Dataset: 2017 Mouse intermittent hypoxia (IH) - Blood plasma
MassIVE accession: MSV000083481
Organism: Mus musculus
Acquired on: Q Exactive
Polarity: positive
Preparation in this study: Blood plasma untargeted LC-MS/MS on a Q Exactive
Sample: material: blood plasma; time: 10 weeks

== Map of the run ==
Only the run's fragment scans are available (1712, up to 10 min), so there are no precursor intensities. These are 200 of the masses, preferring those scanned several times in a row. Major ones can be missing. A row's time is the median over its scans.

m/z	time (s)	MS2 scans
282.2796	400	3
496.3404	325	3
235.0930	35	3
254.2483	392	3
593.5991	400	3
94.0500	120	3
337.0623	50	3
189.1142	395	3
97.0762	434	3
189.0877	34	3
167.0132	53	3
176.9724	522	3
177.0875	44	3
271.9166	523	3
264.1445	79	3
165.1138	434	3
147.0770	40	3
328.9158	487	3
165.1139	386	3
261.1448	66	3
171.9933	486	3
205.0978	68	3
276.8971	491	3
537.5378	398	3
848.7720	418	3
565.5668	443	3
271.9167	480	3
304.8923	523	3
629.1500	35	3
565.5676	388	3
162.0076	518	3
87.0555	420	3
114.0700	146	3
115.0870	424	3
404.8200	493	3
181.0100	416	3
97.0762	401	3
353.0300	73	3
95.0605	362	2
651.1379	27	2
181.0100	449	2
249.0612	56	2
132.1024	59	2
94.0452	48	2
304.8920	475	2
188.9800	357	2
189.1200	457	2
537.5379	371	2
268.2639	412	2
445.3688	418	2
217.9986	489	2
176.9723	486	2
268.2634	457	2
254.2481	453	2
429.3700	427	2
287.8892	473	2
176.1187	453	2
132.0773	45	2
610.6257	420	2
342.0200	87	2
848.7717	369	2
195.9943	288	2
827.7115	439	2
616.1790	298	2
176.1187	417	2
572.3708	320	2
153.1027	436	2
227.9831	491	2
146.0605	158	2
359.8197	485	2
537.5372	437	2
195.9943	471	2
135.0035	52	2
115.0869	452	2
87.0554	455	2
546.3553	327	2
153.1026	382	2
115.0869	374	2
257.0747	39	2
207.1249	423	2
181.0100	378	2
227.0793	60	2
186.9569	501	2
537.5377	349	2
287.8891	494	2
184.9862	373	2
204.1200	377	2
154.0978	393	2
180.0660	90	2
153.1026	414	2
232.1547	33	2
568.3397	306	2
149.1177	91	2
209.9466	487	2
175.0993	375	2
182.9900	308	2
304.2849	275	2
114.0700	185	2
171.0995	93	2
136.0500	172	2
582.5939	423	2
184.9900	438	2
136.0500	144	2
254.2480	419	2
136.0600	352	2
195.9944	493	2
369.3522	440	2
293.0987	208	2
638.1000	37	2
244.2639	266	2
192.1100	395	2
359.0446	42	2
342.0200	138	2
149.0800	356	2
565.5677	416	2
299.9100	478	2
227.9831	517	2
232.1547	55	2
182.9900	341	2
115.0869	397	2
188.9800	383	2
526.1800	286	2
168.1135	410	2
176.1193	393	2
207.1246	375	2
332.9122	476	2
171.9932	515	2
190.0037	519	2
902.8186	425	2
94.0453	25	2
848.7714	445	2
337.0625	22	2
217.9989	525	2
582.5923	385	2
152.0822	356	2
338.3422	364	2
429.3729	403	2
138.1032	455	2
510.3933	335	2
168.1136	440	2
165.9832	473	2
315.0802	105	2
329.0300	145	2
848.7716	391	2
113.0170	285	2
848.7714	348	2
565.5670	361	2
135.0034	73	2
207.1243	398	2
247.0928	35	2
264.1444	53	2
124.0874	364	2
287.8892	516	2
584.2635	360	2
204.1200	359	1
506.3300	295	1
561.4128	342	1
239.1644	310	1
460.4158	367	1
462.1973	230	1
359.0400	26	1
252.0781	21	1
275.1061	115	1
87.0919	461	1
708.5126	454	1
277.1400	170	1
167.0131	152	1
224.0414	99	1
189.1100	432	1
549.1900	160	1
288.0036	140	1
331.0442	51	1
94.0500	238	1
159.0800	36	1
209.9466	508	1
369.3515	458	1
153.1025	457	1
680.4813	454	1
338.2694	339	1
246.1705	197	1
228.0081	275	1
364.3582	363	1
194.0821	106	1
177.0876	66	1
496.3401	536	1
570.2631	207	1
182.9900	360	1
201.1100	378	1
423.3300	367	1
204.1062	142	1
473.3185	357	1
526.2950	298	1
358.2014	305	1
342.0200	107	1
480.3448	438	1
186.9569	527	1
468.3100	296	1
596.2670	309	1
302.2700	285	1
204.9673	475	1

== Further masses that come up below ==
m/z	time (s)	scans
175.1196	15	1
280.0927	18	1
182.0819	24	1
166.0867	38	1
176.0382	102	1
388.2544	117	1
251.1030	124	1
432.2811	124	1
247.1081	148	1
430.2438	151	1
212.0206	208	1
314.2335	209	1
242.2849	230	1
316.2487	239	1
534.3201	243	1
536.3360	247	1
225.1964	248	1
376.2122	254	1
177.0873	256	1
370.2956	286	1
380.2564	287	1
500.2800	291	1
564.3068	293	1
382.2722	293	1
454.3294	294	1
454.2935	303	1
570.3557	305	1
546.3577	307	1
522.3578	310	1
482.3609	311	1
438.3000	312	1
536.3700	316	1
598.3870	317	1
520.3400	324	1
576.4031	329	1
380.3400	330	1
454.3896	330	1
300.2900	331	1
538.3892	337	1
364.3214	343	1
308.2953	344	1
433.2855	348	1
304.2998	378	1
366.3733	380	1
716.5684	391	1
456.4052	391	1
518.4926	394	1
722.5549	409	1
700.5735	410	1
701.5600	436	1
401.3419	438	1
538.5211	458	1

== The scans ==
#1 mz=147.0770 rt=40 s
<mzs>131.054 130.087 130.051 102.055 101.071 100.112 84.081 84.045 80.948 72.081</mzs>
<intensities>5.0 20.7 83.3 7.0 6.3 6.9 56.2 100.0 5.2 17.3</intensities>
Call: C5H10N2O3, seen as [M+H]+; assigned to Glutamine, NC(=O)CCC(N)C(=O)O. Confidence 0.93. Class: Carboxylic acids and derivatives.
Peak formulas, by exact mass: 130.051 C5H8NO3+ (NH3 lost); 102.055 C4H8NO2+ (CH3NO lost); 101.071 C4H9N2O+ (CH2O2 lost); 84.045 C4H6NO+ (CH5NO2 lost); 72.081 C4H10N+ (CHNO3 lost)
Structure candidates for C5H10N2O3 [M+H]+, most likely first: Glutamine, NC(=O)CCC(N)C(=O)O (0.93); something else (0.07)

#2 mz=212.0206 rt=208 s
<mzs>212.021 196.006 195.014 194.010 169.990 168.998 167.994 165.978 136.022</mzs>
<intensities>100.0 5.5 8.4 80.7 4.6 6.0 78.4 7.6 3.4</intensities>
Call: [M+H]+ of C9H9NOS2, probably 2-(1,3-benzothiazol-2-ylsulfanyl)ethanol, OCCSc1nc2ccccc2s1. Confidence 0.79. Class: Benzothiazoles.
Peak formulas, by exact mass: 212.021 C9H10NOS2+ precursor; 194.010 C9H8NS2+ (H2O lost); 167.994 C7H6NS2+ (C2H4O lost); 165.978 C7H4NS2+ (C2H6O lost); 136.022 C7H6NS+ (*c1nc2ccccc2s1)
Structure candidates for C9H9NOS2 [M+H]+, most likely first: 2-(1,3-benzothiazol-2-ylsulfanyl)ethanol, OCCSc1nc2ccccc2s1 (0.79); something else (0.21)

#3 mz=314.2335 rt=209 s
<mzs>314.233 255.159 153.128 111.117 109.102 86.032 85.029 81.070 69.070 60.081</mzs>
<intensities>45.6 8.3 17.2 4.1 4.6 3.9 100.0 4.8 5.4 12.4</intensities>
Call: [M+H]+ of CAR 10:1, C17H31NO4 (rule-based lipid annotation).
Peak formulas, by exact mass: 314.233 C17H32NO4+ precursor; 255.159 C14H23O4+ (C3H9N lost); 153.128 C10H17O+; 111.117 C8H15+; 109.102 C8H13+; 85.029 C4H5O2+; 81.070 C6H9+; 69.070 C5H9+; 60.081 C3H10N+

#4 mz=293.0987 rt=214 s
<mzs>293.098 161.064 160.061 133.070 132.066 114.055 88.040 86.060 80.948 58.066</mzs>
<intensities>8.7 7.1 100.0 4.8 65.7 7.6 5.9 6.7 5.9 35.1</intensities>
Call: Putatively EDTA (C10H16N2O8, [M+H]+): O=C(O)CN(CCN(CC(=O)O)CC(=O)O)CC(=O)O.
Peak formulas, by exact mass: 293.098 C10H17N2O8+ precursor; 160.061 C6H10NO4+ (*CCN(CC(=O)O)CC(=O)O); 132.066 C5H10NO3+; 114.055 C5H8NO2+; 88.040 C3H6NO2+; 86.060 C4H8NO+

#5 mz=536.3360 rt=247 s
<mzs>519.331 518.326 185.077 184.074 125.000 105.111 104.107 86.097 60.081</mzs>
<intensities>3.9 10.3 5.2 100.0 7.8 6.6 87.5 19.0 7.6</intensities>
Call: A weak lead: LPC 18:2;O, C26H50NO8P, [M+H]+. Confidence 0.95.
Peak formulas, by exact mass: 518.326 C26H49NO7P+ (H2O lost); 184.074 C5H15NO4P+; 125.000 C2H6O4P+; 104.107 C5H14NO+; 86.097 C5H12N+; 60.081 C3H10N+

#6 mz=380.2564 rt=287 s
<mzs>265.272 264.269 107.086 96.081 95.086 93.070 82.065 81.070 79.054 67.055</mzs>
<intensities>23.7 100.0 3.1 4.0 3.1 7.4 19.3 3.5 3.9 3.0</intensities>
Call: Likely the lipid SPBP 18:1;O2 (C18H38NO5P, [M+H]+). Some main peaks are unassigned, so the spectrum may be mixed.

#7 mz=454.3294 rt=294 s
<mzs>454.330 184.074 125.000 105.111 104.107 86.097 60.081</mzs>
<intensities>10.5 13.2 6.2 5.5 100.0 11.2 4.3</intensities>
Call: Likely the lipid LPC O-14:0 (C22H48NO6P, [M+H]+). Confidence 0.81.
Peak formulas, by exact mass: 454.330 C22H49NO6P+ precursor; 184.074 C5H15NO4P+; 125.000 C2H6O4P+; 104.107 C5H14NO+; 86.097 C5H12N+; 60.081 C3H10N+

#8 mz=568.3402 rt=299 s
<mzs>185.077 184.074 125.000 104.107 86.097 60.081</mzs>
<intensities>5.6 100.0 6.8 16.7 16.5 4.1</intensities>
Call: [M+H]+ of LPC 22:6, C30H50NO7P (rule-based lipid annotation).
Peak formulas, by exact mass: 184.074 C5H15NO4P+; 125.000 C2H6O4P+; 104.107 C5H14NO+; 86.097 C5H12N+; 60.081 C3H10N+

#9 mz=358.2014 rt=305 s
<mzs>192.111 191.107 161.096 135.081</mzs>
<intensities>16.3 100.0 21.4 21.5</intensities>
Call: [M+NH4]+ of C21H24O4, probably Bisphenol A diglycidyl ether, CC(C)(c1ccc(OCC2CO2)cc1)c1ccc(OCC2CO2)cc1. Confidence 0.90. Class: Benzene and substituted derivatives.
Peak formulas, by exact mass: 191.107 C12H15O2+ (*C(C)(C)c1ccc(OCC2CO2)cc1); 161.096 C11H13O+; 135.081 C9H11O+
Structure candidates for C21H24O4 [M+NH4]+, most likely first: Bisphenol A diglycidyl ether, CC(C)(c1ccc(OCC2CO2)cc1)c1ccc(OCC2CO2)cc1 (0.90); something else (0.10)

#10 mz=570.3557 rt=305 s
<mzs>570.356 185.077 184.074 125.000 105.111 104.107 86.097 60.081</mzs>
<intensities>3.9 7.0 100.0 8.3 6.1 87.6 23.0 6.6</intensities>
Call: LPC 22:5, C30H52NO7P, [M+H]+; lysophosphatidylcholine by its class-specific fragments.
Peak formulas, by exact mass: 570.356 C30H53NO7P+ precursor; 184.074 C5H15NO4P+; 125.000 C2H6O4P+; 104.107 C5H14NO+; 86.097 C5H12N+; 60.081 C3H10N+

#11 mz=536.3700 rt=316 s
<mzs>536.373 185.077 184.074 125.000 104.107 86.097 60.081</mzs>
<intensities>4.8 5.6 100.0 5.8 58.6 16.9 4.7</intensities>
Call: Level 3: LPC 19:1 | C27H54NO7P | [M+H]+. Double-bond position and branching are not determined.
Peak formulas, by exact mass: 536.373 C27H55NO7P+ precursor; 184.074 C5H15NO4P+; 125.000 C2H6O4P+; 104.107 C5H14NO+; 86.097 C5H12N+; 60.081 C3H10N+

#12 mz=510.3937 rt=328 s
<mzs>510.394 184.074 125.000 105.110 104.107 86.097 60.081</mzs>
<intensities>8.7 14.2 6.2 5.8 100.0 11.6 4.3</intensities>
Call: Lipid LPC O-18:0 (C26H56NO6P, [M+H]+), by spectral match. (ether lysophosphatidylcholine).
Peak formulas, by exact mass: 510.394 C26H57NO6P+ precursor; 184.074 C5H15NO4P+; 125.000 C2H6O4P+; 104.107 C5H14NO+; 86.097 C5H12N+; 60.081 C3H10N+

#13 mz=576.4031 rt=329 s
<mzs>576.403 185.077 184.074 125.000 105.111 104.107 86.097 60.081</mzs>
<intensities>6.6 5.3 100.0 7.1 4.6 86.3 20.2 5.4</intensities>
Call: Fragments are those of a lysophosphatidylcholine. Mass fits LPC 22:2, C30H58NO7P, as [M+H]+. Double-bond position and branching are not determined.
Peak formulas, by exact mass: 576.403 C30H59NO7P+ precursor; 184.074 C5H15NO4P+; 125.000 C2H6O4P+; 104.107 C5H14NO+; 86.097 C5H12N+; 60.081 C3H10N+

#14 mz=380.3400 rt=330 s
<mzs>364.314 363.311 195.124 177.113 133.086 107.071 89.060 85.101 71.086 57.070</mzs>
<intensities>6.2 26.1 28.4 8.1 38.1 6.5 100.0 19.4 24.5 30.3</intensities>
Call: [M+NH4]+ of C20H42O5; probably 3,6,9,12-Tetraoxatetracosan-1-ol, CCCCCCCCCCCCOCCOCCOCCOCCO or a near isomer. Confidence 0.79. Class: Organooxygen compounds.
Peak formulas, by exact mass: 363.311 C20H43O5+ (NH3 lost); 195.124 C8H19O5+; 107.071 C4H11O3+; 85.101 C6H13+; 71.086 C5H11+; 57.070 C4H9+

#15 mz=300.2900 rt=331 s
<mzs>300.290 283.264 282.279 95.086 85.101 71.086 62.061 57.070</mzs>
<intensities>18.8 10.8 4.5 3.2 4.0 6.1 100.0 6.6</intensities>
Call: C18H37NO2, seen as [M+H]+. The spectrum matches Palmitoylethanolamide, CCCCCCCCCCCCCCCC(=O)NCCO (MSI level 2). The spectrum does not place double bonds or branches. Belongs to Organic acids and derivatives / Carboximidic acids and derivatives.
Peak formulas, by exact mass: 300.290 C18H38NO2+ precursor; 283.264 C18H35O2+ (NH3 lost); 282.279 C18H36NO+ (H2O lost); 95.086 C7H11+; 85.101 C6H13+; 71.086 C5H11+; 62.061 C2H8NO+; 57.070 C4H9+

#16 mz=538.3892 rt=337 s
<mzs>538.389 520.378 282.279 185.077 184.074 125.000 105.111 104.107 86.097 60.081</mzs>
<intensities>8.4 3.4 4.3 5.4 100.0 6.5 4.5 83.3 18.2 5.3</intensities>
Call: lysophosphatidylcholine; LPC 19:0; C27H56NO7P; [M+H]+.
Peak formulas, by exact mass: 538.389 C27H57NO7P+ precursor; 282.279 C18H36NO+; 184.074 C5H15NO4P+; 125.000 C2H6O4P+; 104.107 C5H14NO+; 86.097 C5H12N+; 60.081 C3H10N+

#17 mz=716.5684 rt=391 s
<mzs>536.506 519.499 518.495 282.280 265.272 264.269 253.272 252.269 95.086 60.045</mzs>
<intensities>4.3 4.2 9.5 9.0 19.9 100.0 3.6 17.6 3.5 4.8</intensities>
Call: Likely the lipid HexCer 34:1;O3 (C40H77NO9, [M+H]+). Confidence 0.73.
Peak formulas, by exact mass: 536.506 C34H66NO3+; 518.495 C34H64NO2+; 282.280 C18H36NO+; 264.269 C18H34N+; 252.269 C17H34N+; 60.045 C2H6NO+

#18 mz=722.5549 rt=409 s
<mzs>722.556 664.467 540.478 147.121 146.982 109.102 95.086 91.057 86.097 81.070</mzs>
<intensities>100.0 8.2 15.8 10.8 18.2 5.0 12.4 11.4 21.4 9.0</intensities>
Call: A weak lead: HexCer 34:1;O2, C40H77NO8, [M+Na]+. This ion alone may not settle the call. Confidence 0.69.
Peak formulas, by exact mass: 722.556 C40H77NNaO8+ precursor; 540.478 C34H63NNaO2+; 109.102 C8H13+; 95.086 C7H11+; 86.097 C5H12N+; 81.070 C6H9+

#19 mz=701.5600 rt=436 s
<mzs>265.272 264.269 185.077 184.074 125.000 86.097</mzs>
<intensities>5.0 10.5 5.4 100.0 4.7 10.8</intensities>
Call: [M+H]+ of SM 34:2;O2, C39H77N2O6P (rule-based lipid annotation). Only the total of carbons and double bonds is known.
Peak formulas, by exact mass: 264.269 C18H34N+; 184.074 C5H15NO4P+; 125.000 C2H6O4P+; 86.097 C5H12N+

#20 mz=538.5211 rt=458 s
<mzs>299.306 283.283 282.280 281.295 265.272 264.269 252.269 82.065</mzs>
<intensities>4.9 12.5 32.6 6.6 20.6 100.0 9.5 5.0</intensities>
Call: Lipid: Cer 18:1;O2/16:0 (C34H67NO3, [M+H]+).
Peak formulas, by exact mass: 282.280 C18H36NO+; 264.269 C18H34N+; 252.269 C17H34N+; 82.065 C5H8N+

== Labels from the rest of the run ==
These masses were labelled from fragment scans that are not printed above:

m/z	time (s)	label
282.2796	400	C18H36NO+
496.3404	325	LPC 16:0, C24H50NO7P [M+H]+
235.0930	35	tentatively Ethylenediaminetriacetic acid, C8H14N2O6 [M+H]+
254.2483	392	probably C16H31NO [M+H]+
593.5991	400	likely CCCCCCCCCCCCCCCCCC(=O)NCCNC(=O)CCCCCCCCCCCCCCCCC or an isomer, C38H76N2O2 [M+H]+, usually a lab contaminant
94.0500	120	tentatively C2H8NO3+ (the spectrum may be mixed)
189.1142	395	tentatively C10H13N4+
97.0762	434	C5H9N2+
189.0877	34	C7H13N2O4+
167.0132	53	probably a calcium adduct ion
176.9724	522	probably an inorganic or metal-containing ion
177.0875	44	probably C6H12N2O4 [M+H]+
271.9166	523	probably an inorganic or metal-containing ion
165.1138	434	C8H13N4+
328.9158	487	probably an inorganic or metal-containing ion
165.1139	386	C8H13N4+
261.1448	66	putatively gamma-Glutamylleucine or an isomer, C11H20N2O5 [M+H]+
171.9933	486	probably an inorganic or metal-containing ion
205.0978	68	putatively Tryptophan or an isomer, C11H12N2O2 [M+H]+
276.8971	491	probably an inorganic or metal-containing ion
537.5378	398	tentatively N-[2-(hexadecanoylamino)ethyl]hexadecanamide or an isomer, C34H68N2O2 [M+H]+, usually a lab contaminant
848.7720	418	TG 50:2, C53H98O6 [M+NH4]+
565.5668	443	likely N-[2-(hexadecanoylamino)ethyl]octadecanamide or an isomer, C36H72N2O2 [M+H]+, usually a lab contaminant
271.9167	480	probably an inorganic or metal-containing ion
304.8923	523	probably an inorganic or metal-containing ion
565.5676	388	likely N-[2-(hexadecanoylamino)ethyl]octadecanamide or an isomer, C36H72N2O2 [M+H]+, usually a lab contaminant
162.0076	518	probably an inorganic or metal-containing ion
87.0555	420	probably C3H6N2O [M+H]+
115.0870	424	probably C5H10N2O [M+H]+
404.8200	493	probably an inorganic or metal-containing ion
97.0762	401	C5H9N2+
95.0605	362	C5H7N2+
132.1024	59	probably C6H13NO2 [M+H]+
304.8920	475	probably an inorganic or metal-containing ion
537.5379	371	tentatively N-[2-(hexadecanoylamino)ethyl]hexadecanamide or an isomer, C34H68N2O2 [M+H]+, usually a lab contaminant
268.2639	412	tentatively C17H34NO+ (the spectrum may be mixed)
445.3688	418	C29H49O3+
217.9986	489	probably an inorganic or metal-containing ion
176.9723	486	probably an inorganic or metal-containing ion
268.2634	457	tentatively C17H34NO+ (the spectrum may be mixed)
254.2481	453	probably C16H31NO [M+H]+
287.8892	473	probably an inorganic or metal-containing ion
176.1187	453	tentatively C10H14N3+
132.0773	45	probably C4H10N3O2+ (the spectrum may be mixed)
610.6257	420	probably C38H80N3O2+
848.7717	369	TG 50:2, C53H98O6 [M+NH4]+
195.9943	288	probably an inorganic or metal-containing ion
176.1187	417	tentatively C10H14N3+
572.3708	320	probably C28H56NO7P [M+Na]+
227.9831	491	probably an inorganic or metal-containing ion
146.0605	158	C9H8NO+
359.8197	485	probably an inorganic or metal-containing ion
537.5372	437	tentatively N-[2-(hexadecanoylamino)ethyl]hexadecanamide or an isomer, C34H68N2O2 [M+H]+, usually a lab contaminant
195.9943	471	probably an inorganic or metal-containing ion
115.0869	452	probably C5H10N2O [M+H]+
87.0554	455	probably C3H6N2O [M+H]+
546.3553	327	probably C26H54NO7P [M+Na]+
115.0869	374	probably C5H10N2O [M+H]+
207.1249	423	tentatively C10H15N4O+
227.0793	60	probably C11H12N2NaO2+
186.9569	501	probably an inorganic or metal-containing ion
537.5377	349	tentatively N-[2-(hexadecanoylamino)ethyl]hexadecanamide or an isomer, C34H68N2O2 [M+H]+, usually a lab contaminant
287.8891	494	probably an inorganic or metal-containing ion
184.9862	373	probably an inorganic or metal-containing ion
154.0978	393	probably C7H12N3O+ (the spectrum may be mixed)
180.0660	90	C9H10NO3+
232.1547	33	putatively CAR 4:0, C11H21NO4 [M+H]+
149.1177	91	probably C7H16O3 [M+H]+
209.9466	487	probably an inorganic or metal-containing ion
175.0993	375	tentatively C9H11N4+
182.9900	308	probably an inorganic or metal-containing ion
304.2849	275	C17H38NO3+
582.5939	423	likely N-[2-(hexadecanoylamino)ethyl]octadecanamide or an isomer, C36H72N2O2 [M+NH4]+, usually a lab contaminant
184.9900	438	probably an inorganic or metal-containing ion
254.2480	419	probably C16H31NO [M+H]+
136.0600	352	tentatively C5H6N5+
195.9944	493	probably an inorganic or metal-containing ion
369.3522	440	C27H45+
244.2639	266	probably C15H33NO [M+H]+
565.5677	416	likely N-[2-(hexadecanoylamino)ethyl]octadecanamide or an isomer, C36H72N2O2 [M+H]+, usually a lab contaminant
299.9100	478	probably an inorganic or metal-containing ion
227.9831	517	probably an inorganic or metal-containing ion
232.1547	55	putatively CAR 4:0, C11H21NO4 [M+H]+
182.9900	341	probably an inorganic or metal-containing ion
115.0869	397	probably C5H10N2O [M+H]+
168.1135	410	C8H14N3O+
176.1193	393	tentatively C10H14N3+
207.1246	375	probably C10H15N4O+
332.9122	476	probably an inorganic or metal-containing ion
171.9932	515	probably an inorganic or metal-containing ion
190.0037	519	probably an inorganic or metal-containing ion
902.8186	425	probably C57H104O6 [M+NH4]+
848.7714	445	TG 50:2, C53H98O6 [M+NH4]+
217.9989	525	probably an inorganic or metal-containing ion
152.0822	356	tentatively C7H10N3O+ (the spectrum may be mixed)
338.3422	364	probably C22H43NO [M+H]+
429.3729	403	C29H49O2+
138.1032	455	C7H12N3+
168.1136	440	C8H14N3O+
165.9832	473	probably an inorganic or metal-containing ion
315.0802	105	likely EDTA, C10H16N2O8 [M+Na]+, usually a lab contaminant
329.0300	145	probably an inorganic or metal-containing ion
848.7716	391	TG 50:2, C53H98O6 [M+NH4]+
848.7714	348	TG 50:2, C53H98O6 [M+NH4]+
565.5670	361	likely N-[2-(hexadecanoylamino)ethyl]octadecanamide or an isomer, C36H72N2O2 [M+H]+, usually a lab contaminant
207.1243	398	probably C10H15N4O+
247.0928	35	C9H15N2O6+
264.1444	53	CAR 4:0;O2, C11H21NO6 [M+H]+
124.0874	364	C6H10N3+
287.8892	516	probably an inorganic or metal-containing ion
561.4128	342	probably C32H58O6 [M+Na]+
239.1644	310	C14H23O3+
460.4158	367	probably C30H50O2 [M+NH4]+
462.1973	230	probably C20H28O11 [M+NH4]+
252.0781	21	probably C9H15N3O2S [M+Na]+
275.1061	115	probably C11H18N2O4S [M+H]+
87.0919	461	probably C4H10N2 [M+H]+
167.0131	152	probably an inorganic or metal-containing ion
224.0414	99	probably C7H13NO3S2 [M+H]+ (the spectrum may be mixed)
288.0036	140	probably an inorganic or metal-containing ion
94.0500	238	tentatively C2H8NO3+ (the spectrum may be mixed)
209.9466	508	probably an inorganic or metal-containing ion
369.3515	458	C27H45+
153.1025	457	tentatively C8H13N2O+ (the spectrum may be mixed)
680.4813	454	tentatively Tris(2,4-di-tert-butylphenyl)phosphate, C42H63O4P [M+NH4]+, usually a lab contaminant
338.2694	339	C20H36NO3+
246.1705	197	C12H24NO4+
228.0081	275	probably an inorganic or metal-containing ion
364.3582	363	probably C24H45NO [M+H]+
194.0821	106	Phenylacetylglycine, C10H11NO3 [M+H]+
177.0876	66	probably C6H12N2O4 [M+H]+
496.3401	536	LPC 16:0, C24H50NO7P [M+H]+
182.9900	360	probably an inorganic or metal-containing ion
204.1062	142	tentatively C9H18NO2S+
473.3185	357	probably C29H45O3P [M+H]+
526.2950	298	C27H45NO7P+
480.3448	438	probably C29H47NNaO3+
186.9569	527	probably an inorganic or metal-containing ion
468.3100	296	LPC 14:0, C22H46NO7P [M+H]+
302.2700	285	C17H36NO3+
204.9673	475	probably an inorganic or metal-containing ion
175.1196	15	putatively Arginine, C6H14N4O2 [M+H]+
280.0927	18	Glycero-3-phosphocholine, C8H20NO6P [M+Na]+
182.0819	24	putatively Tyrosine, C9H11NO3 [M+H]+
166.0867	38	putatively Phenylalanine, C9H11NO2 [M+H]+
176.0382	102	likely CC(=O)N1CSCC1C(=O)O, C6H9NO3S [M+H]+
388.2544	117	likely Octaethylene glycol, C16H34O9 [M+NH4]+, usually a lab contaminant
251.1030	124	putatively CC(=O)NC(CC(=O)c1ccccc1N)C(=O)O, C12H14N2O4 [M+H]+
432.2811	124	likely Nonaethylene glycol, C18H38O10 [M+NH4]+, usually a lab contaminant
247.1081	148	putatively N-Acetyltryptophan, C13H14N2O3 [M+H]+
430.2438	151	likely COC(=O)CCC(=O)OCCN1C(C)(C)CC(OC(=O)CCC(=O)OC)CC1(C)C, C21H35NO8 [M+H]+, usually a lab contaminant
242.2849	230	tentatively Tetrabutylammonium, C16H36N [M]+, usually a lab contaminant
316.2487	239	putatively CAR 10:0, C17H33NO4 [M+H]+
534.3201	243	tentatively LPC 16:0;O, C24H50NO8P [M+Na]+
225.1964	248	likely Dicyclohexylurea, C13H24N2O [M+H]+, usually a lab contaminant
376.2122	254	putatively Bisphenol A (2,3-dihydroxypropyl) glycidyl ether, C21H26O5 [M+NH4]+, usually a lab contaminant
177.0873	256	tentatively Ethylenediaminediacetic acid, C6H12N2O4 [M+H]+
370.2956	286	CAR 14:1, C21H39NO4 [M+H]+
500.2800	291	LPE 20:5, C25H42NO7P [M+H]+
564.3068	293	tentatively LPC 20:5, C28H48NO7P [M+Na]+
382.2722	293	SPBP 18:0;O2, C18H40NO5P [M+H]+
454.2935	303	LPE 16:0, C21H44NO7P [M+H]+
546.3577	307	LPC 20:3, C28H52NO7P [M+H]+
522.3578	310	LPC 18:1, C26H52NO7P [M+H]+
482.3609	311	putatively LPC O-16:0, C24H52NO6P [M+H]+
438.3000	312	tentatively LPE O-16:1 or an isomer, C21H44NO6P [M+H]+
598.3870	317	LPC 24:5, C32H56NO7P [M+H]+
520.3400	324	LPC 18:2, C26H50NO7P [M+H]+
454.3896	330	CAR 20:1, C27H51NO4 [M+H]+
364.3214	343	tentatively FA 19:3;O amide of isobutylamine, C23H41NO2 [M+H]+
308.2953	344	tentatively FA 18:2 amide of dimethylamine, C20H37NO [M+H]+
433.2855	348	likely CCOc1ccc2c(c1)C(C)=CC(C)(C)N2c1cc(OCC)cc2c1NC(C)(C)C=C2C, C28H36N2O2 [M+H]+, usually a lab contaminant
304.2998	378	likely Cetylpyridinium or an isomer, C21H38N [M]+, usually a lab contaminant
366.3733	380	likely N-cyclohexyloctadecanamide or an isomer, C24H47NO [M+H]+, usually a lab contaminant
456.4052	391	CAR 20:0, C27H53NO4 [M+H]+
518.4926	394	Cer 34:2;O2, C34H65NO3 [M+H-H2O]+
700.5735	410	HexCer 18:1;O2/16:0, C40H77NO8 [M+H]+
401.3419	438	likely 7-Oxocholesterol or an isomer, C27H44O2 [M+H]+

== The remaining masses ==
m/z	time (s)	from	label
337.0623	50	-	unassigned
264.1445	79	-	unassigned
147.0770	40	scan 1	Glutamine, C5H10N2O3 [M+H]+
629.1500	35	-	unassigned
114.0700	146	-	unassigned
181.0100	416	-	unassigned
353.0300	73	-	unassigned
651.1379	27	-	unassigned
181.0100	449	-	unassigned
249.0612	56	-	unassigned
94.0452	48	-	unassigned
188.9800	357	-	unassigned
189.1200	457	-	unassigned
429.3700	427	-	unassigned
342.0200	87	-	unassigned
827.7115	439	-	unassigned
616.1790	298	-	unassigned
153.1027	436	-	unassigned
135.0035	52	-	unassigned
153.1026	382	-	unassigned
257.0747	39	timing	probably [M+Na]+ of the molecule that gives 235.0930 (tentatively Ethylenediaminetriacetic acid)
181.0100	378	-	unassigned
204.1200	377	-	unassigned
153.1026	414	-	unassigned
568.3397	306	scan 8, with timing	LPC 22:6, C30H50NO7P [M+H]+, though it may just be [M+Na]+ of the molecule that gives 546.3577 (LPC 20:3)
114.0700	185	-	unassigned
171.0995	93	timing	probably [M+Na]+ of the molecule that gives 149.1177 (C7H16O3)
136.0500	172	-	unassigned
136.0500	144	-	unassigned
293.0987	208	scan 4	putatively EDTA, C10H16N2O8 [M+H]+, usually a lab contaminant
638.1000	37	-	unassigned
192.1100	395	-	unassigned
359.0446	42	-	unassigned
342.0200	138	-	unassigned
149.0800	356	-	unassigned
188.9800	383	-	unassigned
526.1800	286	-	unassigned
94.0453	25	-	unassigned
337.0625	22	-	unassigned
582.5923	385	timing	probably [M+NH4]+ of the molecule that gives 565.5676 (likely N-[2-(hexadecanoylamino)ethyl]octadecanamide or an isomer), usually a lab contaminant
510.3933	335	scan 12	putatively LPC O-18:0, C26H56NO6P [M+H]+
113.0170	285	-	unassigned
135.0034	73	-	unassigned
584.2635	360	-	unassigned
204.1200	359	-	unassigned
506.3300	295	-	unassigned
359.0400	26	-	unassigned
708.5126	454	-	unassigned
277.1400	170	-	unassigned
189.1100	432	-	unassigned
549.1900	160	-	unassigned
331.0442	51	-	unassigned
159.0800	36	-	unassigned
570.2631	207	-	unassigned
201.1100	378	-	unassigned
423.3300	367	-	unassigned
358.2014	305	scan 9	likely Bisphenol A diglycidyl ether, C21H24O4 [M+NH4]+, usually a lab contaminant
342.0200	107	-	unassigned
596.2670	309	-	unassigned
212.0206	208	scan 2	likely 2-(1,3-benzothiazol-2-ylsulfanyl)ethanol, C9H9NOS2 [M+H]+, usually a lab contaminant
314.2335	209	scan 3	CAR 10:1, C17H31NO4 [M+H]+
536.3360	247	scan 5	tentatively LPC 18:2;O, C26H50NO8P [M+H]+
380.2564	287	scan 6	likely SPBP 18:1;O2, C18H38NO5P [M+H]+ (the spectrum may be mixed)
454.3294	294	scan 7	likely LPC O-14:0, C22H48NO6P [M+H]+
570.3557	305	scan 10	LPC 22:5, C30H52NO7P [M+H]+
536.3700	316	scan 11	LPC 19:1, C27H54NO7P [M+H]+
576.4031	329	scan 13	LPC 22:2, C30H58NO7P [M+H]+
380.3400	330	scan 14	likely 3,6,9,12-Tetraoxatetracosan-1-ol or an isomer, C20H42O5 [M+NH4]+, usually a lab contaminant
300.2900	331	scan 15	putatively Palmitoylethanolamide or an isomer, C18H37NO2 [M+H]+
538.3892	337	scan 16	LPC 19:0, C27H56NO7P [M+H]+
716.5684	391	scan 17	likely HexCer 34:1;O3, C40H77NO9 [M+H]+
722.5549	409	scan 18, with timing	probably [M+Na]+ of the molecule that gives 700.5735 (HexCer 18:1;O2/16:0)
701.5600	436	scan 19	SM 34:2;O2, C39H77N2O6P [M+H]+
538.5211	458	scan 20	Cer 18:1;O2/16:0, C34H67NO3 [M+H]+

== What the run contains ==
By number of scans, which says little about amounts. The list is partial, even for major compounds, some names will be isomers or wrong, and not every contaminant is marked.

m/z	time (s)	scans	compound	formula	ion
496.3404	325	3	LPC 16:0	C24H50NO7P	[M+H]+
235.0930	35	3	tentatively Ethylenediaminetriacetic acid	C8H14N2O6	[M+H]+
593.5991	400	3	likely CCCCCCCCCCCCCCCCCC(=O)NCCNC(=O)CCCCCCCCCCCCCCCCC or an isomer, usually a lab contaminant	C38H76N2O2	[M+H]+
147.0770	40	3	Glutamine	C5H10N2O3	[M+H]+
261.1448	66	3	putatively gamma-Glutamylleucine or an isomer	C11H20N2O5	[M+H]+
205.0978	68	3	putatively Tryptophan or an isomer	C11H12N2O2	[M+H]+
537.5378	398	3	tentatively N-[2-(hexadecanoylamino)ethyl]hexadecanamide or an isomer, usually a lab contaminant	C34H68N2O2	[M+H]+
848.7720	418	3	TG 50:2	C53H98O6	[M+NH4]+
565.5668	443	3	likely N-[2-(hexadecanoylamino)ethyl]octadecanamide or an isomer, usually a lab contaminant	C36H72N2O2	[M+H]+
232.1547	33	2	putatively CAR 4:0	C11H21NO4	[M+H]+
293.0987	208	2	putatively EDTA, usually a lab contaminant	C10H16N2O8	[M+H]+
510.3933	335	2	putatively LPC O-18:0	C26H56NO6P	[M+H]+
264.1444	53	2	CAR 4:0;O2	C11H21NO6	[M+H]+
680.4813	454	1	tentatively Tris(2,4-di-tert-butylphenyl)phosphate, usually a lab contaminant	C42H63O4P	[M+NH4]+
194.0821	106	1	Phenylacetylglycine	C10H11NO3	[M+H]+
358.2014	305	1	likely Bisphenol A diglycidyl ether, usually a lab contaminant	C21H24O4	[M+NH4]+
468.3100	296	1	LPC 14:0	C22H46NO7P	[M+H]+
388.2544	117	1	likely Octaethylene glycol, usually a lab contaminant	C16H34O9	[M+NH4]+
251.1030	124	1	putatively CC(=O)NC(CC(=O)c1ccccc1N)C(=O)O	C12H14N2O4	[M+H]+
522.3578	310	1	LPC 18:1	C26H52NO7P	[M+H]+
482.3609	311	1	putatively LPC O-16:0	C24H52NO6P	[M+H]+
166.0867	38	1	putatively Phenylalanine	C9H11NO2	[M+H]+
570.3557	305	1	LPC 22:5	C30H52NO7P	[M+H]+
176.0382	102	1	likely CC(=O)N1CSCC1C(=O)O	C6H9NO3S	[M+H]+
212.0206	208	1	likely 2-(1,3-benzothiazol-2-ylsulfanyl)ethanol, usually a lab contaminant	C9H9NOS2	[M+H]+
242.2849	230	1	tentatively Tetrabutylammonium, usually a lab contaminant	C16H36N	[M]+
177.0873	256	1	tentatively Ethylenediaminediacetic acid	C6H12N2O4	[M+H]+
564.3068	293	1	tentatively LPC 20:5	C28H48NO7P	[M+Na]+
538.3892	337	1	LPC 19:0	C27H56NO7P	[M+H]+
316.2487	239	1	putatively CAR 10:0	C17H33NO4	[M+H]+
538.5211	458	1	Cer 18:1;O2/16:0	C34H67NO3	[M+H]+
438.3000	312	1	tentatively LPE O-16:1 or an isomer	C21H44NO6P	[M+H]+
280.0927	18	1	Glycero-3-phosphocholine	C8H20NO6P	[M+Na]+
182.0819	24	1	putatively Tyrosine	C9H11NO3	[M+H]+
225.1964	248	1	likely Dicyclohexylurea, usually a lab contaminant	C13H24N2O	[M+H]+
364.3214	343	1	tentatively FA 19:3;O amide of isobutylamine	C23H41NO2	[M+H]+
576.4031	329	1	LPC 22:2	C30H58NO7P	[M+H]+
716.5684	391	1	likely HexCer 34:1;O3	C40H77NO9	[M+H]+
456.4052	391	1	CAR 20:0	C27H53NO4	[M+H]+
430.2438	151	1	likely COC(=O)CCC(=O)OCCN1C(C)(C)CC(OC(=O)CCC(=O)OC)CC1(C)C, usually a lab contaminant	C21H35NO8	[M+H]+
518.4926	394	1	Cer 34:2;O2	C34H65NO3	[M+H-H2O]+
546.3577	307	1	LPC 20:3	C28H52NO7P	[M+H]+
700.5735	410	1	HexCer 18:1;O2/16:0	C40H77NO8	[M+H]+
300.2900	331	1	putatively Palmitoylethanolamide or an isomer	C18H37NO2	[M+H]+
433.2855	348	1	likely CCOc1ccc2c(c1)C(C)=CC(C)(C)N2c1cc(OCC)cc2c1NC(C)(C)C=C2C, usually a lab contaminant	C28H36N2O2	[M+H]+
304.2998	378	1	likely Cetylpyridinium or an isomer, usually a lab contaminant	C21H38N	[M]+
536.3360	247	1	tentatively LPC 18:2;O	C26H50NO8P	[M+H]+
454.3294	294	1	likely LPC O-14:0	C22H48NO6P	[M+H]+
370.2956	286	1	CAR 14:1	C21H39NO4	[M+H]+
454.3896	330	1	CAR 20:1	C27H51NO4	[M+H]+
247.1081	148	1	putatively N-Acetyltryptophan	C13H14N2O3	[M+H]+
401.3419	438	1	likely 7-Oxocholesterol or an isomer	C27H44O2	[M+H]+
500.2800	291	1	LPE 20:5	C25H42NO7P	[M+H]+
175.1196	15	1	putatively Arginine	C6H14N4O2	[M+H]+
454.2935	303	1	LPE 16:0	C21H44NO7P	[M+H]+
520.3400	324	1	LPC 18:2	C26H50NO7P	[M+H]+
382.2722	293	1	SPBP 18:0;O2	C18H40NO5P	[M+H]+
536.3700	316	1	LPC 19:1	C27H54NO7P	[M+H]+
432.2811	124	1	likely Nonaethylene glycol, usually a lab contaminant	C18H38O10	[M+NH4]+
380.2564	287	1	likely SPBP 18:1;O2 (the spectrum may be mixed)	C18H38NO5P	[M+H]+
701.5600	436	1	SM 34:2;O2	C39H77N2O6P	[M+H]+
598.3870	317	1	LPC 24:5	C32H56NO7P	[M+H]+
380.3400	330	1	likely 3,6,9,12-Tetraoxatetracosan-1-ol or an isomer, usually a lab contaminant	C20H42O5	[M+NH4]+
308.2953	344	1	tentatively FA 18:2 amide of dimethylamine	C20H37NO	[M+H]+
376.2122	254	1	putatively Bisphenol A (2,3-dihydroxypropyl) glycidyl ether, usually a lab contaminant	C21H26O5	[M+NH4]+
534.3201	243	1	tentatively LPC 16:0;O	C24H50NO8P	[M+Na]+
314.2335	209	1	CAR 10:1	C17H31NO4	[M+H]+
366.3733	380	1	likely N-cyclohexyloctadecanamide or an isomer, usually a lab contaminant	C24H47NO	[M+H]+